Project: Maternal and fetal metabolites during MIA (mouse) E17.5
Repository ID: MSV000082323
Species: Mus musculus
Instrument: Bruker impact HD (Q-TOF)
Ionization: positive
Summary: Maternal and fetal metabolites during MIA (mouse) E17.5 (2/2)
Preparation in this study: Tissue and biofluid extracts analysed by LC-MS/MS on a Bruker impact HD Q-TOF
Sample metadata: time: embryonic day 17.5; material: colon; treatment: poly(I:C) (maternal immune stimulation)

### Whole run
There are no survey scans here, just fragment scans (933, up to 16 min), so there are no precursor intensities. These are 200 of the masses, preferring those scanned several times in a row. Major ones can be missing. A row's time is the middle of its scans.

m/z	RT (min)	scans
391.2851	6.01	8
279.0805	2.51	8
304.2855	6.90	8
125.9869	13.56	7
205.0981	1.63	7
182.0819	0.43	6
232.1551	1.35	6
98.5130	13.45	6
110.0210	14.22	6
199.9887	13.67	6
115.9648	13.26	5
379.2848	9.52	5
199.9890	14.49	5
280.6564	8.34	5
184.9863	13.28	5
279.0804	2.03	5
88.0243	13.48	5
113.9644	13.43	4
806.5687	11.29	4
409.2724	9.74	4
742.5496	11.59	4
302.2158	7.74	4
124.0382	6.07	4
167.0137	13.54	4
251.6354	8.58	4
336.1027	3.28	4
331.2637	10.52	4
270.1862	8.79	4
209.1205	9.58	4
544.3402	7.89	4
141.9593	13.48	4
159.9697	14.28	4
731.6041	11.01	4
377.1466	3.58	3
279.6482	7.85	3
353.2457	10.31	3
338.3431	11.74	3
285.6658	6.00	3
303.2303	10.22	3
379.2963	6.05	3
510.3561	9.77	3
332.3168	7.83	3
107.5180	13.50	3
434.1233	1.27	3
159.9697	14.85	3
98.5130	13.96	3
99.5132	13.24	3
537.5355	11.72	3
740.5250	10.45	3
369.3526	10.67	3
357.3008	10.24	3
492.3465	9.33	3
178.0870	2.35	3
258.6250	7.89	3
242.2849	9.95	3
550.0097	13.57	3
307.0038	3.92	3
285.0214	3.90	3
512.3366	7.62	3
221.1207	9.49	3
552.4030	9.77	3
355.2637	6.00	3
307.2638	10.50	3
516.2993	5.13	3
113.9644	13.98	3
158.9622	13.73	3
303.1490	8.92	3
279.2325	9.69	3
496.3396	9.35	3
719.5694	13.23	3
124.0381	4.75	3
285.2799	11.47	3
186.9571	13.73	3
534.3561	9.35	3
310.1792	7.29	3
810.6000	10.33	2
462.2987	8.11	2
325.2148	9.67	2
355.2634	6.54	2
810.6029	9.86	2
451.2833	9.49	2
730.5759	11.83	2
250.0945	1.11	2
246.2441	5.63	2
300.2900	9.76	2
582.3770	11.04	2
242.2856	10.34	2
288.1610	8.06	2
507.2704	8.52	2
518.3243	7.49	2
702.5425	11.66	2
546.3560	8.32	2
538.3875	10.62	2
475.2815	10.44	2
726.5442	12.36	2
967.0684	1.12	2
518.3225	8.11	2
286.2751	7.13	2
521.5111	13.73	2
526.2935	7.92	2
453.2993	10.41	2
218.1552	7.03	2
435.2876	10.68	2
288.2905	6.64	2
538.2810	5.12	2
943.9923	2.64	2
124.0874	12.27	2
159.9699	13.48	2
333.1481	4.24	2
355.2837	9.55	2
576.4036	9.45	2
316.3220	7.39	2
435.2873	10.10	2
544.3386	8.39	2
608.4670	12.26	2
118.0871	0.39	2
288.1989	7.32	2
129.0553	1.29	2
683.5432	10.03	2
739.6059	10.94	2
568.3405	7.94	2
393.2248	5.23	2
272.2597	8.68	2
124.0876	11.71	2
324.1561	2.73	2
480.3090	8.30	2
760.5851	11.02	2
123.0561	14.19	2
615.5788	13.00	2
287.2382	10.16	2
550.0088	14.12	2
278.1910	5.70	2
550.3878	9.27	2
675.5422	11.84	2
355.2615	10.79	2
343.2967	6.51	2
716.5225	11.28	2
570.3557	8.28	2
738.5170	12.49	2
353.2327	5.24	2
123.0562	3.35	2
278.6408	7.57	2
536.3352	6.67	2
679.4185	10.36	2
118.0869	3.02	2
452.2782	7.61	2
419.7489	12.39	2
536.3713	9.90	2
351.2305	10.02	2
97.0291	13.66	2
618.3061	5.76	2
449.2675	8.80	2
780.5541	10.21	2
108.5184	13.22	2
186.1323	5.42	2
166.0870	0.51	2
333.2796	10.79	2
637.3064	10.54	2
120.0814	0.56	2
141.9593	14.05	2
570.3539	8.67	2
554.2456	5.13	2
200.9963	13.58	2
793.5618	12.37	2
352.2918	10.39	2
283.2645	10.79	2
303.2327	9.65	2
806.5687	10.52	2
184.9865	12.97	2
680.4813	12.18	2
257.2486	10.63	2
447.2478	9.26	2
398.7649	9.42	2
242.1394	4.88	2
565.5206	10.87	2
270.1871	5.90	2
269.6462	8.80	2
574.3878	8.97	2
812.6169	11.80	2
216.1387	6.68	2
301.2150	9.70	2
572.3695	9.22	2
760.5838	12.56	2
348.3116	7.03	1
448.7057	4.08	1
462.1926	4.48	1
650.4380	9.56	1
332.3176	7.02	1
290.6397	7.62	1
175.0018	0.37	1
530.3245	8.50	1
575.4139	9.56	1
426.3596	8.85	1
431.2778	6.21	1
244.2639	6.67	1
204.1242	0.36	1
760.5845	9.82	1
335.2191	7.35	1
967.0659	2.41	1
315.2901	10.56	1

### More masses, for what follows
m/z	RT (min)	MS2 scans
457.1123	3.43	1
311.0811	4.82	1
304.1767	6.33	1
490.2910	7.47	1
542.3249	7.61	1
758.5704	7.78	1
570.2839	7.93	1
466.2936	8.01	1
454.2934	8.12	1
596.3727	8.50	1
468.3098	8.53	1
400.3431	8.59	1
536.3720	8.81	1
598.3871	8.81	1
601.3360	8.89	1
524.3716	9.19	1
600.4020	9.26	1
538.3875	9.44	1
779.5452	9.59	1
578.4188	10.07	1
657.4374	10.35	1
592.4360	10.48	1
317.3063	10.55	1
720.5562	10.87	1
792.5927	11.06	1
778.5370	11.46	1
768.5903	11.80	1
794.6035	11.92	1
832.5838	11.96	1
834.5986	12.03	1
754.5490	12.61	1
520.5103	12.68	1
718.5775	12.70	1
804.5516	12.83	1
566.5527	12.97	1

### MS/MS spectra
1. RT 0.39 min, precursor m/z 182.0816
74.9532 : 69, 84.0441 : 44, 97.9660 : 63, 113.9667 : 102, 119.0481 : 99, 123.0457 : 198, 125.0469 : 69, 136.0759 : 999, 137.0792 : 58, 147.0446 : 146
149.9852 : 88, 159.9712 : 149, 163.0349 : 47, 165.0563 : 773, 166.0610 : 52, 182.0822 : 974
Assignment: [M+H]+ of Tyrosine (C9H11NO3); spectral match. NC(Cc1ccc(O)cc1)C(=O)O. (Carboxylic acids and derivatives).
Fragment ions: m/z 136.0759 C8H10NO+ (loss of CH2O2) | m/z 147.0446 C9H7O2+ (loss of H2O + NH3) | m/z 165.0563 C9H9O3+ (loss of NH3) | m/z 182.0822 precursor

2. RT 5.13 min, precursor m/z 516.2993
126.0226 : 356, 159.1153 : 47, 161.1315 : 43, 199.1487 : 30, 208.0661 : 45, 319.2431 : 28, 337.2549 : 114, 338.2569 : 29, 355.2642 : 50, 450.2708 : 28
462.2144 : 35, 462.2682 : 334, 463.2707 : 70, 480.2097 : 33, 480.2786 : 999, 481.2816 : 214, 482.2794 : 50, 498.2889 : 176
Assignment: Tentative: taurohyocholic acid (C26H45NO7S, [M+H]+), CC(CCC(=O)NCCS(=O)(=O)O)C1CCC2C3C(O)C(O)C4CC(O)CCC4(C)C3CCC12C, or a close isomer. (Lipids and lipid-like molecules > Steroids and steroid derivatives).
Fragment ions: m/z 126.0226 C2H8NO3S+ | m/z 319.2431 C24H31+ | m/z 337.2549 C24H33O+ | m/z 355.2642 C24H35O2+ | m/z 450.2708 C25H40NO4S+ | m/z 462.2682 C26H40NO4S+ (loss of 3 H2O) | m/z 480.2786 C26H42NO5S+ (loss of 2 H2O) | m/z 498.2889 C26H44NO6S+ (loss of H2O)

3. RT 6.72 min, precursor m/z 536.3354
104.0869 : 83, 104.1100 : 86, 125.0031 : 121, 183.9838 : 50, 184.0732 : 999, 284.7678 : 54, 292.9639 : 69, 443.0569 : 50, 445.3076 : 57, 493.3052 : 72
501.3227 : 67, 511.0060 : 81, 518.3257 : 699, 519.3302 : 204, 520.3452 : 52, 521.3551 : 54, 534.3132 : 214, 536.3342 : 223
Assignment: Likely the lipid PC 18:1 (C26H50NO8P, [M+H]+). Confidence 0.76.
Fragment ions: m/z 518.3257 C26H49NO7P+ (loss of H2O) | m/z 536.3342 precursor

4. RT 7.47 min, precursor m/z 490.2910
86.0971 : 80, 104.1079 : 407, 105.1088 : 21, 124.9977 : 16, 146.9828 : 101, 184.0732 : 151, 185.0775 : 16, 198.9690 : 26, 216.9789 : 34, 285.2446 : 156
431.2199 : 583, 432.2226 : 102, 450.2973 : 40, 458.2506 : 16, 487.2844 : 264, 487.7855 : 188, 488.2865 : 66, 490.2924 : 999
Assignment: Lipid LPC 14:0 (C22H46NO7P, [M+Na]+); chains and positions are not fixed. Confidence 0.98.
Fragment ions: m/z 86.0971 C5H12N+ | m/z 104.1079 C5H14NO+ | m/z 146.9828 C2H5NaO4P+ | m/z 285.2446 C17H33O3+ | m/z 431.2199 C19H37NaO7P+ (loss of C3H9N) | m/z 490.2924 precursor

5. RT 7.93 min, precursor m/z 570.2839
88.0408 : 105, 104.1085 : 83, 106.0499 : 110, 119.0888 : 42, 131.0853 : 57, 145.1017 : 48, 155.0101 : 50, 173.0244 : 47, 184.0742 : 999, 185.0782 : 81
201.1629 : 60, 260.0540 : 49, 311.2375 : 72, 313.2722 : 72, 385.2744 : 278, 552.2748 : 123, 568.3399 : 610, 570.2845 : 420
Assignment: Tentatively the lipid LPS 22:6 (C28H44NO9P, [M+H]+). Confidence 0.66.
Fragment ions: m/z 104.1085 C5H14NO+ | m/z 106.0499 C3H8NO3+ | m/z 131.0853 C10H11+ | m/z 145.1017 C11H13+ | m/z 184.0742 C5H15NO4P+ | m/z 260.0540 C6H15NO8P+ | m/z 552.2748 C28H43NO8P+ (loss of H2O) | m/z 570.2845 precursor

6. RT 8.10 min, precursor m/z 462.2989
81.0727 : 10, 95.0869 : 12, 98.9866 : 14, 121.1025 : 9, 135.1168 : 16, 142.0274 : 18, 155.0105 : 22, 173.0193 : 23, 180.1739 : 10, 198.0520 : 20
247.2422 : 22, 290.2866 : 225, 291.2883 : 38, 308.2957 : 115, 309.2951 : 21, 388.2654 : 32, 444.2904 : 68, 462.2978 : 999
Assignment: Likely the lipid LPE O-18:3 (C23H44NO6P, [M+H]+). Confidence 0.87.
Fragment ions: m/z 95.0869 C7H11+ | m/z 121.1025 C9H13+ | m/z 135.1168 C10H15+ | m/z 142.0274 C2H9NO4P+ | m/z 155.0105 C3H8O5P+ | m/z 247.2422 C18H31+ | m/z 290.2866 C20H36N+ | m/z 308.2957 C20H38NO+ | m/z 444.2904 C23H43NO5P+ (loss of H2O) | m/z 462.2978 precursor

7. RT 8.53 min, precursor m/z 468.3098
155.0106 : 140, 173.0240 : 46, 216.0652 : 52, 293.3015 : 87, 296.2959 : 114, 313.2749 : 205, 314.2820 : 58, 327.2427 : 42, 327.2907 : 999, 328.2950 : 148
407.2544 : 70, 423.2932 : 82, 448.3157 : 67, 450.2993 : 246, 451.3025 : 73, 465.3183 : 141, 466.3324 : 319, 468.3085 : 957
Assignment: Lipid: LPE 17:0 (C22H46NO7P, [M+H]+).
Fragment ions: m/z 155.0106 C3H8O5P+ | m/z 216.0652 C5H15NO6P+ | m/z 296.2959 C19H38NO+ | m/z 313.2749 C19H37O3+ | m/z 327.2907 C20H39O3+ | m/z 450.2993 C22H45NO6P+ (loss of H2O) | m/z 468.3085 precursor

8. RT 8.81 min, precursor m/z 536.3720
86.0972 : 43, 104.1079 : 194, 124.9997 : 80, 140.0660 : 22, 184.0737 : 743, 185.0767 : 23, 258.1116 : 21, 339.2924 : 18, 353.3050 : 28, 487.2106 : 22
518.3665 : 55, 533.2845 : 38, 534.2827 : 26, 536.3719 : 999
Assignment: Lipid: LPC 19:1 (C27H54NO7P, [M+H]+).
Fragment ions: m/z 86.0972 C5H12N+ | m/z 104.1079 C5H14NO+ | m/z 124.9997 C2H6O4P+ | m/z 184.0737 C5H15NO4P+ | m/z 536.3719 precursor

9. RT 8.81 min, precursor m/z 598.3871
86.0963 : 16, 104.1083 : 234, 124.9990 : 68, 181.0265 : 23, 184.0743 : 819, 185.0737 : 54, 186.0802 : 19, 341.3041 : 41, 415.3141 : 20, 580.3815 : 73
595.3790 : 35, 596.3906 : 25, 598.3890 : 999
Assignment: Fragments are those of a lysophosphatidylcholine. Mass fits LPC 24:5, C32H56NO7P, as [M+H]+.
Fragment ions: m/z 104.1083 C5H14NO+ | m/z 184.0743 C5H15NO4P+ | m/z 580.3815 C32H55NO6P+ (loss of H2O) | m/z 598.3890 precursor

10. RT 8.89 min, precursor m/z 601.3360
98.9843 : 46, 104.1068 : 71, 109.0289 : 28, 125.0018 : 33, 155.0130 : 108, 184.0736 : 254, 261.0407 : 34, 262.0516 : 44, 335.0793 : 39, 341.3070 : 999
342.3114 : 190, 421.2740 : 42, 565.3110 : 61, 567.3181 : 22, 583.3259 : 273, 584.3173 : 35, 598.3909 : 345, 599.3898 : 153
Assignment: Lipid LPI 18:0 (C27H53O12P, [M+H]+); chains and positions are not fixed. Confidence 0.94.
Fragment ions: m/z 98.9843 H4O4P+ | m/z 341.3070 C21H41O3+ | m/z 421.2740 C21H42O6P+ | m/z 583.3259 C27H52O11P+ (loss of H2O)

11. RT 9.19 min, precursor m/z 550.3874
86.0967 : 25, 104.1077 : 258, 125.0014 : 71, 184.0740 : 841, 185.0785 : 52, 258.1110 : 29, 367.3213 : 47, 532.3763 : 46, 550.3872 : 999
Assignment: Fragments are those of a lysophosphatidylcholine. Mass fits LPC 20:1, C28H56NO7P, as [M+H]+.
Fragment ions: m/z 104.1077 C5H14NO+ | m/z 125.0014 C2H6O4P+ | m/z 184.0740 C5H15NO4P+ | m/z 367.3213 C23H43O3+ | m/z 532.3763 C28H55NO6P+ (loss of H2O) | m/z 550.3872 precursor

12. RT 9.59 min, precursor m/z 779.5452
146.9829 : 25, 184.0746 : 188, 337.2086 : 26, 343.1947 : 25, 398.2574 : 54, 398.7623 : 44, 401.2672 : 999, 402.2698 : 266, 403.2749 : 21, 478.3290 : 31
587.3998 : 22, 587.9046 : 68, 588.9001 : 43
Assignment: Tentatively the lipid MG 20:4 (C23H38O4, [2M+Na]+). This ion alone may not settle the call. Confidence 0.62.
Fragment ions: m/z 401.2672 C23H38NaO4+

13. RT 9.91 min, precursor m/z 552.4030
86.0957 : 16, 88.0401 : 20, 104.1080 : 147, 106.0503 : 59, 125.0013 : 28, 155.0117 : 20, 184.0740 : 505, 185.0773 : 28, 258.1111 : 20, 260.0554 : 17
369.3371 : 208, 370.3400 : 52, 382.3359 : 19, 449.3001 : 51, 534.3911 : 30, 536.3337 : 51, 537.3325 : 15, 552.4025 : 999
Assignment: LPC 20:0, C28H58NO7P, [M+H]+; lysophosphatidylcholine by its class-specific fragments. The spectrum gives chain length, not branching or attachment site.
Fragment ions: m/z 104.1080 C5H14NO+ | m/z 106.0503 C3H8NO3+ | m/z 125.0013 C2H6O4P+ | m/z 184.0740 C5H15NO4P+ | m/z 258.1111 C8H21NO6P+ | m/z 369.3371 C23H45O3+ | m/z 552.4025 precursor

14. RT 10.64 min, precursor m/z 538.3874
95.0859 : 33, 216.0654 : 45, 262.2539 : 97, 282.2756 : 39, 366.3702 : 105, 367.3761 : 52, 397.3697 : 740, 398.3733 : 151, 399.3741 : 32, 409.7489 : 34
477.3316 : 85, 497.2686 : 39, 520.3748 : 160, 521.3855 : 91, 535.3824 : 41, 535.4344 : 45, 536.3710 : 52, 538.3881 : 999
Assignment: [M+H]+ of LPE 22:0, C27H56NO7P (rule-based lipid annotation). The spectrum gives chain length, not branching or attachment site.
Fragment ions: m/z 95.0859 C7H11+ | m/z 262.2539 C18H32N+ | m/z 397.3697 C25H49O3+ | m/z 538.3881 precursor

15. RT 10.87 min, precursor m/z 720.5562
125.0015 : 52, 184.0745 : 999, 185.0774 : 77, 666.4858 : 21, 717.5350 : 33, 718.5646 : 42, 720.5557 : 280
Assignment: PC 31:0, C39H78NO8P, [M+H]+; phosphatidylcholine by its class-specific fragments. Only the total of carbons and double bonds is known.
Fragment ions: m/z 184.0745 C5H15NO4P+ | m/z 720.5557 precursor

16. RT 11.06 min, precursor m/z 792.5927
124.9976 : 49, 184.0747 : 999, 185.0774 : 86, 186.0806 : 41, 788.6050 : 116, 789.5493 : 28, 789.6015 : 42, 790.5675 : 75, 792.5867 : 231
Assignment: ether phosphatidylcholine; PC O-38:6; C46H82NO7P; [M+H]+. Only the total of carbons and double bonds is known.
Fragment ions: m/z 184.0747 C5H15NO4P+ | m/z 792.5867 precursor

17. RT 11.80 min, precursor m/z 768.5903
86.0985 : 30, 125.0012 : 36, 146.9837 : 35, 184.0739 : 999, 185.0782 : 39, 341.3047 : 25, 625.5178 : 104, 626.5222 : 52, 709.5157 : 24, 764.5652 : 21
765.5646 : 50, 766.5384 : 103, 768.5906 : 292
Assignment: Lipid PC O-36:4 (C44H82NO7P, [M+H]+); chains and positions are not fixed. Confidence 0.91.
Fragment ions: m/z 184.0739 C5H15NO4P+ | m/z 625.5178 C34H74O7P+ | m/z 768.5906 precursor

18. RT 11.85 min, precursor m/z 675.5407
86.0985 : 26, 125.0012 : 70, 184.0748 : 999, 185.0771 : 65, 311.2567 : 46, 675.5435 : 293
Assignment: Lipid: SM 32:1;O2 (C37H75N2O6P, [M+H]+). Only the total of carbons and double bonds is known.
Fragment ions: m/z 125.0012 C2H6O4P+ | m/z 184.0748 C5H15NO4P+ | m/z 675.5435 precursor

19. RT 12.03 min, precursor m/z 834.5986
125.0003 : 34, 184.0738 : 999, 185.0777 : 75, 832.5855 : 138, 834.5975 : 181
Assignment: Lipid PC 40:6 (C48H84NO8P, [M+H]+); chains and positions are not fixed. Confidence 0.98.
Fragment ions: m/z 184.0738 C5H15NO4P+ | m/z 834.5975 precursor

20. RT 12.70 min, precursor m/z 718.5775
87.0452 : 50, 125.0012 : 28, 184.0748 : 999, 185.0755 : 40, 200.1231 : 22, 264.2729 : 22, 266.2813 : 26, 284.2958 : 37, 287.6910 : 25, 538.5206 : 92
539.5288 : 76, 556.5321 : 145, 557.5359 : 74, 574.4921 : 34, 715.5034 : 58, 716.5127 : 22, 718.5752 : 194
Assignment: [M+H]+ of PC O-32:1, C40H80NO7P (rule-based lipid annotation). Sum composition; the individual chains are not resolved.
Fragment ions: m/z 87.0452 C4H7O2+ | m/z 184.0748 C5H15NO4P+ | m/z 538.5206 C34H68NO3+ | m/z 556.5321 C34H70NO4+ | m/z 718.5752 precursor

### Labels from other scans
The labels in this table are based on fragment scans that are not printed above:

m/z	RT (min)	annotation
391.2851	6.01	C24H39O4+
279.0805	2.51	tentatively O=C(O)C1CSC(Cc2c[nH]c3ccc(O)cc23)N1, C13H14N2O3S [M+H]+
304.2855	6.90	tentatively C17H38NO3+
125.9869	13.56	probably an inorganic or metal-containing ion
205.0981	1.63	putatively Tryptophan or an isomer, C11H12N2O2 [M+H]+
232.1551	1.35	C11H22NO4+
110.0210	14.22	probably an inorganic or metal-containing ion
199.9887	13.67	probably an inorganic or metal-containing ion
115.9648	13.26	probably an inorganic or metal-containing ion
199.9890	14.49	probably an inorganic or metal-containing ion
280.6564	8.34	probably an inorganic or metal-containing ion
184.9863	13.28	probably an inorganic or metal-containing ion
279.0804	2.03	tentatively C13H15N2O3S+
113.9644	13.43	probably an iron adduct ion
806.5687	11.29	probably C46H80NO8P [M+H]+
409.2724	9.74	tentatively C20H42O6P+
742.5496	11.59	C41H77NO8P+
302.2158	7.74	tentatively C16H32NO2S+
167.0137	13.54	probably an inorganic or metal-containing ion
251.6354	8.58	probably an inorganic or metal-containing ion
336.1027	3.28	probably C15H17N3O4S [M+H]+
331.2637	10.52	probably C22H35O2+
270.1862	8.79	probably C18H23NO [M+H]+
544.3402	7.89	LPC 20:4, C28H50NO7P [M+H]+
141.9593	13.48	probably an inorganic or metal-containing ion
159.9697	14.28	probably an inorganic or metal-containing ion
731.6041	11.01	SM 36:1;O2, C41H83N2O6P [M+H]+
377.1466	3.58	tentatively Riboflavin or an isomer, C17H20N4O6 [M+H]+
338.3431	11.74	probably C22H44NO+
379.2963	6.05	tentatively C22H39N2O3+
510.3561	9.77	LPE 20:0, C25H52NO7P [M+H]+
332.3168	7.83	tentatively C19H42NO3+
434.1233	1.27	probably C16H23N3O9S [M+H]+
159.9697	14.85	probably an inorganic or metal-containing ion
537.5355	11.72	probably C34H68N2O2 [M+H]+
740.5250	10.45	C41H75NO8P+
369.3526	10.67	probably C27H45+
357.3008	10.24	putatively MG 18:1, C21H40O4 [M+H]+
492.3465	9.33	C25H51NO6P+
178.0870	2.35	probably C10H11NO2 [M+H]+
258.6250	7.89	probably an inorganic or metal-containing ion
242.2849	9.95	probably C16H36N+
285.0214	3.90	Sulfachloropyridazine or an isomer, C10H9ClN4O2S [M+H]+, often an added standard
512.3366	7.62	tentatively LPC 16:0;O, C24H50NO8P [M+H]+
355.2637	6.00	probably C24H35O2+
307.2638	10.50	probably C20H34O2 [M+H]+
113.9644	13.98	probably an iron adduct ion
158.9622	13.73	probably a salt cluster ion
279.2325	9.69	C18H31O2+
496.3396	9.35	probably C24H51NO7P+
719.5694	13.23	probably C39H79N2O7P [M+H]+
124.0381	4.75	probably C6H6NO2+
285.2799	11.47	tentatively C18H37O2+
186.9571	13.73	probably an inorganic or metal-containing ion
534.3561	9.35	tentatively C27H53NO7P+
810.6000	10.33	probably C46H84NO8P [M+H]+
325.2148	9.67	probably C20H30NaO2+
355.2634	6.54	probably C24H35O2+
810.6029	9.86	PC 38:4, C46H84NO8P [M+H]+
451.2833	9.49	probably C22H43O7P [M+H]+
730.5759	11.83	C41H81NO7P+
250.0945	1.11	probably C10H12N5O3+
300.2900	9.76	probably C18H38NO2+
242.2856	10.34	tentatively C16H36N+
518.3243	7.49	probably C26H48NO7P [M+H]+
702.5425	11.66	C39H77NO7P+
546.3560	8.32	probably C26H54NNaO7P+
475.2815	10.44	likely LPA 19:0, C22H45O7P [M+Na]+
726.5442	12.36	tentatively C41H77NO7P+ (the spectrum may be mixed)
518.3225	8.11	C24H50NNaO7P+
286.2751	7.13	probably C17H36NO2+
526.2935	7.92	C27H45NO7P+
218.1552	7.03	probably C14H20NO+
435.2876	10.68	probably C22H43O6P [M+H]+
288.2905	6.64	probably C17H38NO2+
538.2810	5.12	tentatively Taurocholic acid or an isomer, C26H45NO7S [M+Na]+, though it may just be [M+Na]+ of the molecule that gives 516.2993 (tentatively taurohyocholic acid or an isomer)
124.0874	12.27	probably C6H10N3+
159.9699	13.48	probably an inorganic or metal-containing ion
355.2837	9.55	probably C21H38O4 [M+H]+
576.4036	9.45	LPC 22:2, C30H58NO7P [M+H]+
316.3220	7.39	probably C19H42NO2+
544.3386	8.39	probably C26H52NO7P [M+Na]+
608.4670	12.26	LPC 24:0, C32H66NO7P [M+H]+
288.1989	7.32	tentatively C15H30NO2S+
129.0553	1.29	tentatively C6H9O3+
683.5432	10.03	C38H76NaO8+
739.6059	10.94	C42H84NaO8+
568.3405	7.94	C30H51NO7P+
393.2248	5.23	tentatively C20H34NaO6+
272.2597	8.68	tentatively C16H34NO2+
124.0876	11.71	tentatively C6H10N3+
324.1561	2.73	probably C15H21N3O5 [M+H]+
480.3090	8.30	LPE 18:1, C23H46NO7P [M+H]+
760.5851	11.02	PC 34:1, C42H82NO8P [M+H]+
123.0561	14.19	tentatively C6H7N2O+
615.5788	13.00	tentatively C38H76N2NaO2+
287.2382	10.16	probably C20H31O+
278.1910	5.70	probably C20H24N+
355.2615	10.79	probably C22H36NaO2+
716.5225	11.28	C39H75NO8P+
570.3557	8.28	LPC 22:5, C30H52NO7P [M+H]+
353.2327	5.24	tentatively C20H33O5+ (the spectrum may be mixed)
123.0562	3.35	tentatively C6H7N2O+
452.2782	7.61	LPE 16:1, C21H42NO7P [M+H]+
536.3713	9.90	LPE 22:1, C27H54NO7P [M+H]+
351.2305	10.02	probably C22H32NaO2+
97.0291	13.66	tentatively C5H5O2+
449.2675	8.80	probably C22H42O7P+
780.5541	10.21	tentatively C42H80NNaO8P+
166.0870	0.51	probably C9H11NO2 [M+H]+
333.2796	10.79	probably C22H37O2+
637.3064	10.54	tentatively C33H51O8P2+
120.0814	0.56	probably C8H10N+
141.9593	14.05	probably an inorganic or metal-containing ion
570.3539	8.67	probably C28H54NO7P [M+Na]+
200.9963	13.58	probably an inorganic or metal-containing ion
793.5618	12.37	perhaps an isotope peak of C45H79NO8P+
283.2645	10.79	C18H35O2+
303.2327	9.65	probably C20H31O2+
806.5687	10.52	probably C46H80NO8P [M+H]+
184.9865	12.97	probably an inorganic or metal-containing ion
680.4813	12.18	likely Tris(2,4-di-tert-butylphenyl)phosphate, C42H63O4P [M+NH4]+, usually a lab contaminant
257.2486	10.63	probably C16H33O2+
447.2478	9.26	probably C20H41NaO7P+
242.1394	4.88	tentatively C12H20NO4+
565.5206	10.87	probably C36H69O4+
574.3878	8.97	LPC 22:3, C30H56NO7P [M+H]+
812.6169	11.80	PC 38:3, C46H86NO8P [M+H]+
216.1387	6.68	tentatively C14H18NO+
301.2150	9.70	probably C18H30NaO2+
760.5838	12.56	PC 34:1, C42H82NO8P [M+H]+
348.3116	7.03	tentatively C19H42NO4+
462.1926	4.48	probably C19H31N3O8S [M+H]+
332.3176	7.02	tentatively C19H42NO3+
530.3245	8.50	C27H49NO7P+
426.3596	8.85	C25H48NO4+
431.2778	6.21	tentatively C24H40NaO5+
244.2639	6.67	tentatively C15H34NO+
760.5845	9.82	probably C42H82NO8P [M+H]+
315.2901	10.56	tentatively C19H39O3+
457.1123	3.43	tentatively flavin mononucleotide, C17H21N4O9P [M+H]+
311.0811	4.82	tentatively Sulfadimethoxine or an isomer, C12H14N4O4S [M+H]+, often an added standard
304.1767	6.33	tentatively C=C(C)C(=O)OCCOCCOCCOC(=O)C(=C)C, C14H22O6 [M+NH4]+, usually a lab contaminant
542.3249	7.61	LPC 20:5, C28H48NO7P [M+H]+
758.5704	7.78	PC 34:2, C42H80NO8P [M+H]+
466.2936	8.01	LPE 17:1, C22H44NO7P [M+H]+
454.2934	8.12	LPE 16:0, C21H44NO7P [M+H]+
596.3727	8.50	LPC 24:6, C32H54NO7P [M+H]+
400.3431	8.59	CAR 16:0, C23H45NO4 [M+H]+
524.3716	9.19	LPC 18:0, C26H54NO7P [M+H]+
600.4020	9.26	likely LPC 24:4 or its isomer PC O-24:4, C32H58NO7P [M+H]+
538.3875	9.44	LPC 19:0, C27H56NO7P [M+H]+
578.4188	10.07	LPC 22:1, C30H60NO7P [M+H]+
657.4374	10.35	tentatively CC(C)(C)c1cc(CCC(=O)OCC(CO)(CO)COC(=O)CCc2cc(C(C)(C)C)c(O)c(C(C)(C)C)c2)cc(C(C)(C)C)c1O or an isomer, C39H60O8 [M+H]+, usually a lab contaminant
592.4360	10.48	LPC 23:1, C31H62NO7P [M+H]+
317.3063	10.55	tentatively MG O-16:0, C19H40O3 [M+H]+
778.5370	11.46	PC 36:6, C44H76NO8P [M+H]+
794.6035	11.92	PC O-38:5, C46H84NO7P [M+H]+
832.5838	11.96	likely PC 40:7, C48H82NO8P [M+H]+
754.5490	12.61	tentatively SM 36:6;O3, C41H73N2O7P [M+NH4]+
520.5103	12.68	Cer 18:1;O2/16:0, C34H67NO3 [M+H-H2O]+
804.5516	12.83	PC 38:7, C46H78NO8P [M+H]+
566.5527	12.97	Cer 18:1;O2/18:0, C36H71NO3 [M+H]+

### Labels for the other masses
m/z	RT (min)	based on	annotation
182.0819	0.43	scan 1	putatively Tyrosine, C9H11NO3 [M+H]+
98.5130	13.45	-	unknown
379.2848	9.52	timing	probably [M+H]+ of the molecule that gives 779.5452 (tentatively MG 20:4)
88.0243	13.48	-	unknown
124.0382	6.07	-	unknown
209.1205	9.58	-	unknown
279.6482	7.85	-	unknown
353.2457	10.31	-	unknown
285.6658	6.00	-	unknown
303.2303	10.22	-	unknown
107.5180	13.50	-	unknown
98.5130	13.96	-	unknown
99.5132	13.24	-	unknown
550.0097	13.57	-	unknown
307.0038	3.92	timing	probably [M+Na]+ of the molecule that gives 285.0214 (Sulfachloropyridazine or an isomer), often an added standard
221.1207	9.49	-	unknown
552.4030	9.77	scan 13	LPC 20:0, C28H58NO7P [M+H]+
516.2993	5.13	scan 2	tentatively taurohyocholic acid or an isomer, C26H45NO7S [M+H]+
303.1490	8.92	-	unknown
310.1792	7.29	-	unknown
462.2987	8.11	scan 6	likely LPE O-18:3, C23H44NO6P [M+H]+
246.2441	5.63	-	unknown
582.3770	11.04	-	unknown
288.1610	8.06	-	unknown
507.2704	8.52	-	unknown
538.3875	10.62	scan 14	LPE 22:0, C27H56NO7P [M+H]+
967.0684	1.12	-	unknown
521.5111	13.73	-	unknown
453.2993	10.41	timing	probably [M+H]+ of the molecule that gives 475.2815 (likely LPA 19:0)
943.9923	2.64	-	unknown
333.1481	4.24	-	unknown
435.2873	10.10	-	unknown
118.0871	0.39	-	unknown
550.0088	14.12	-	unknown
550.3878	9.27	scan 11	LPC 20:1, C28H56NO7P [M+H]+
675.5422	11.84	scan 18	SM 32:1;O2, C37H75N2O6P [M+H]+
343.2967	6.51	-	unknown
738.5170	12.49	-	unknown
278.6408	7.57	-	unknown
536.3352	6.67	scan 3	likely PC 18:1, C26H50NO8P [M+H]+
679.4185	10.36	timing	probably [M+Na]+ of the molecule that gives 657.4374 (C39H60O8), usually a lab contaminant
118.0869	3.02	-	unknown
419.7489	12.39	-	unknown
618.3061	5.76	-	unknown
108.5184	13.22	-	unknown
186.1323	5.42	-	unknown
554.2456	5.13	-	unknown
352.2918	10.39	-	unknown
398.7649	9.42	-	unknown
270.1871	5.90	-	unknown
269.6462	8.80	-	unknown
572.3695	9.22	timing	probably [M+Na]+ of the molecule that gives 550.3878 (LPC 20:1)
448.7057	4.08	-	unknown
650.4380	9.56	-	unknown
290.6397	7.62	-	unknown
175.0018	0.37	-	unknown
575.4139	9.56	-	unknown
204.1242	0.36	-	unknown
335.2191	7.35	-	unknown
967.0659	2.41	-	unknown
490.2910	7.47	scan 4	LPC 14:0, C22H46NO7P [M+Na]+
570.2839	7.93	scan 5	tentatively LPS 22:6, C28H44NO9P [M+H]+
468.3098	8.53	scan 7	LPE 17:0, C22H46NO7P [M+H]+
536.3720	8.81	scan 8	LPC 19:1, C27H54NO7P [M+H]+
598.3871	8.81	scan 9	LPC 24:5, C32H56NO7P [M+H]+
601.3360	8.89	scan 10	LPI 18:0, C27H53O12P [M+H]+
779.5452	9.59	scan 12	tentatively MG 20:4, C23H38O4 [2M+Na]+
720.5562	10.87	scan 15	PC 31:0, C39H78NO8P [M+H]+
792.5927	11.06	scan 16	PC O-38:6, C46H82NO7P [M+H]+
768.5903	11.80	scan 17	PC O-36:4, C44H82NO7P [M+H]+
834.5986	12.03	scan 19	PC 40:6, C48H84NO8P [M+H]+
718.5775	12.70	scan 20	PC O-32:1, C40H80NO7P [M+H]+

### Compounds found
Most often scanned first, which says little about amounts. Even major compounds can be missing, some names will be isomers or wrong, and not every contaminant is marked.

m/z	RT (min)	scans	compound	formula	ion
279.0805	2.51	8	tentatively O=C(O)C1CSC(Cc2c[nH]c3ccc(O)cc23)N1	C13H14N2O3S	[M+H]+
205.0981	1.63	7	putatively Tryptophan or an isomer	C11H12N2O2	[M+H]+
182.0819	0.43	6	putatively Tyrosine	C9H11NO3	[M+H]+
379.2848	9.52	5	tentatively MG 20:4	C23H38O4	probably [M+H]+
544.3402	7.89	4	LPC 20:4	C28H50NO7P	[M+H]+
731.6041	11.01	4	SM 36:1;O2	C41H83N2O6P	[M+H]+
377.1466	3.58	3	tentatively Riboflavin or an isomer	C17H20N4O6	[M+H]+
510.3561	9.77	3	LPE 20:0	C25H52NO7P	[M+H]+
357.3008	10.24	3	putatively MG 18:1	C21H40O4	[M+H]+
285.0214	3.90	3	Sulfachloropyridazine or an isomer, often an added standard	C10H9ClN4O2S	[M+H]+
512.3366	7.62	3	tentatively LPC 16:0;O	C24H50NO8P	[M+H]+
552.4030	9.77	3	LPC 20:0	C28H58NO7P	[M+H]+
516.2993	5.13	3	tentatively taurohyocholic acid or an isomer	C26H45NO7S	[M+H]+
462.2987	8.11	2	likely LPE O-18:3	C23H44NO6P	[M+H]+
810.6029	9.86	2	PC 38:4	C46H84NO8P	[M+H]+
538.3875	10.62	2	LPE 22:0	C27H56NO7P	[M+H]+
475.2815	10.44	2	likely LPA 19:0	C22H45O7P	[M+Na]+
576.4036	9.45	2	LPC 22:2	C30H58NO7P	[M+H]+
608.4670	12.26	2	LPC 24:0	C32H66NO7P	[M+H]+
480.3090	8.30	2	LPE 18:1	C23H46NO7P	[M+H]+
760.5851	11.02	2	PC 34:1	C42H82NO8P	[M+H]+
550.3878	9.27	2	LPC 20:1	C28H56NO7P	[M+H]+
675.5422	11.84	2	SM 32:1;O2	C37H75N2O6P	[M+H]+
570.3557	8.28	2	LPC 22:5	C30H52NO7P	[M+H]+
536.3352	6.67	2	likely PC 18:1	C26H50NO8P	[M+H]+
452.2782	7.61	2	LPE 16:1	C21H42NO7P	[M+H]+
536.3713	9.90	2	LPE 22:1	C27H54NO7P	[M+H]+
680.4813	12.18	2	likely Tris(2,4-di-tert-butylphenyl)phosphate, usually a lab contaminant	C42H63O4P	[M+NH4]+
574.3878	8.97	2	LPC 22:3	C30H56NO7P	[M+H]+
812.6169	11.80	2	PC 38:3	C46H86NO8P	[M+H]+
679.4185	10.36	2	tentatively CC(C)(C)c1cc(CCC(=O)OCC(CO)(CO)COC(=O)CCc2cc(C(C)(C)C)c(O)c(C(C)(C)C)c2)cc(C(C)(C)C)c1O or an isomer, usually a lab contaminant	C39H60O8	probably [M+Na]+
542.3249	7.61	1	LPC 20:5	C28H48NO7P	[M+H]+
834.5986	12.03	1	PC 40:6	C48H84NO8P	[M+H]+
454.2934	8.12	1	LPE 16:0	C21H44NO7P	[M+H]+
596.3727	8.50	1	LPC 24:6	C32H54NO7P	[M+H]+
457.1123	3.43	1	tentatively flavin mononucleotide	C17H21N4O9P	[M+H]+
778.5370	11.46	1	PC 36:6	C44H76NO8P	[M+H]+
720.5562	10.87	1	PC 31:0	C39H78NO8P	[M+H]+
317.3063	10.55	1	tentatively MG O-16:0	C19H40O3	[M+H]+
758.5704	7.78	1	PC 34:2	C42H80NO8P	[M+H]+
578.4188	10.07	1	LPC 22:1	C30H60NO7P	[M+H]+
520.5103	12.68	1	Cer 18:1;O2/16:0	C34H67NO3	[M+H-H2O]+
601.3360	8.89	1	LPI 18:0	C27H53O12P	[M+H]+
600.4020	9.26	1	likely LPC 24:4 or its isomer PC O-24:4	C32H58NO7P	[M+H]+
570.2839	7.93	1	tentatively LPS 22:6	C28H44NO9P	[M+H]+
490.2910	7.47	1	LPC 14:0	C22H46NO7P	[M+Na]+
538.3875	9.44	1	LPC 19:0	C27H56NO7P	[M+H]+
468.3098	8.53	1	LPE 17:0	C22H46NO7P	[M+H]+
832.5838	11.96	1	likely PC 40:7	C48H82NO8P	[M+H]+
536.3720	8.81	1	LPC 19:1	C27H54NO7P	[M+H]+
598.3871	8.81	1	LPC 24:5	C32H56NO7P	[M+H]+
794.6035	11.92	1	PC O-38:5	C46H84NO7P	[M+H]+
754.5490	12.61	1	tentatively SM 36:6;O3	C41H73N2O7P	[M+NH4]+
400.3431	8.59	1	CAR 16:0	C23H45NO4	[M+H]+
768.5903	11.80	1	PC O-36:4	C44H82NO7P	[M+H]+
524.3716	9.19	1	LPC 18:0	C26H54NO7P	[M+H]+
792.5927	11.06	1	PC O-38:6	C46H82NO7P	[M+H]+
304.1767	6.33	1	tentatively C=C(C)C(=O)OCCOCCOCCOC(=O)C(=C)C, usually a lab contaminant	C14H22O6	[M+NH4]+
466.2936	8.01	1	LPE 17:1	C22H44NO7P	[M+H]+
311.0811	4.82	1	tentatively Sulfadimethoxine or an isomer, often an added standard	C12H14N4O4S	[M+H]+
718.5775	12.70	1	PC O-32:1	C40H80NO7P	[M+H]+
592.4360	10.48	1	LPC 23:1	C31H62NO7P	[M+H]+
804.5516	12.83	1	PC 38:7	C46H78NO8P	[M+H]+
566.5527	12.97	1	Cer 18:1;O2/18:0	C36H71NO3	[M+H]+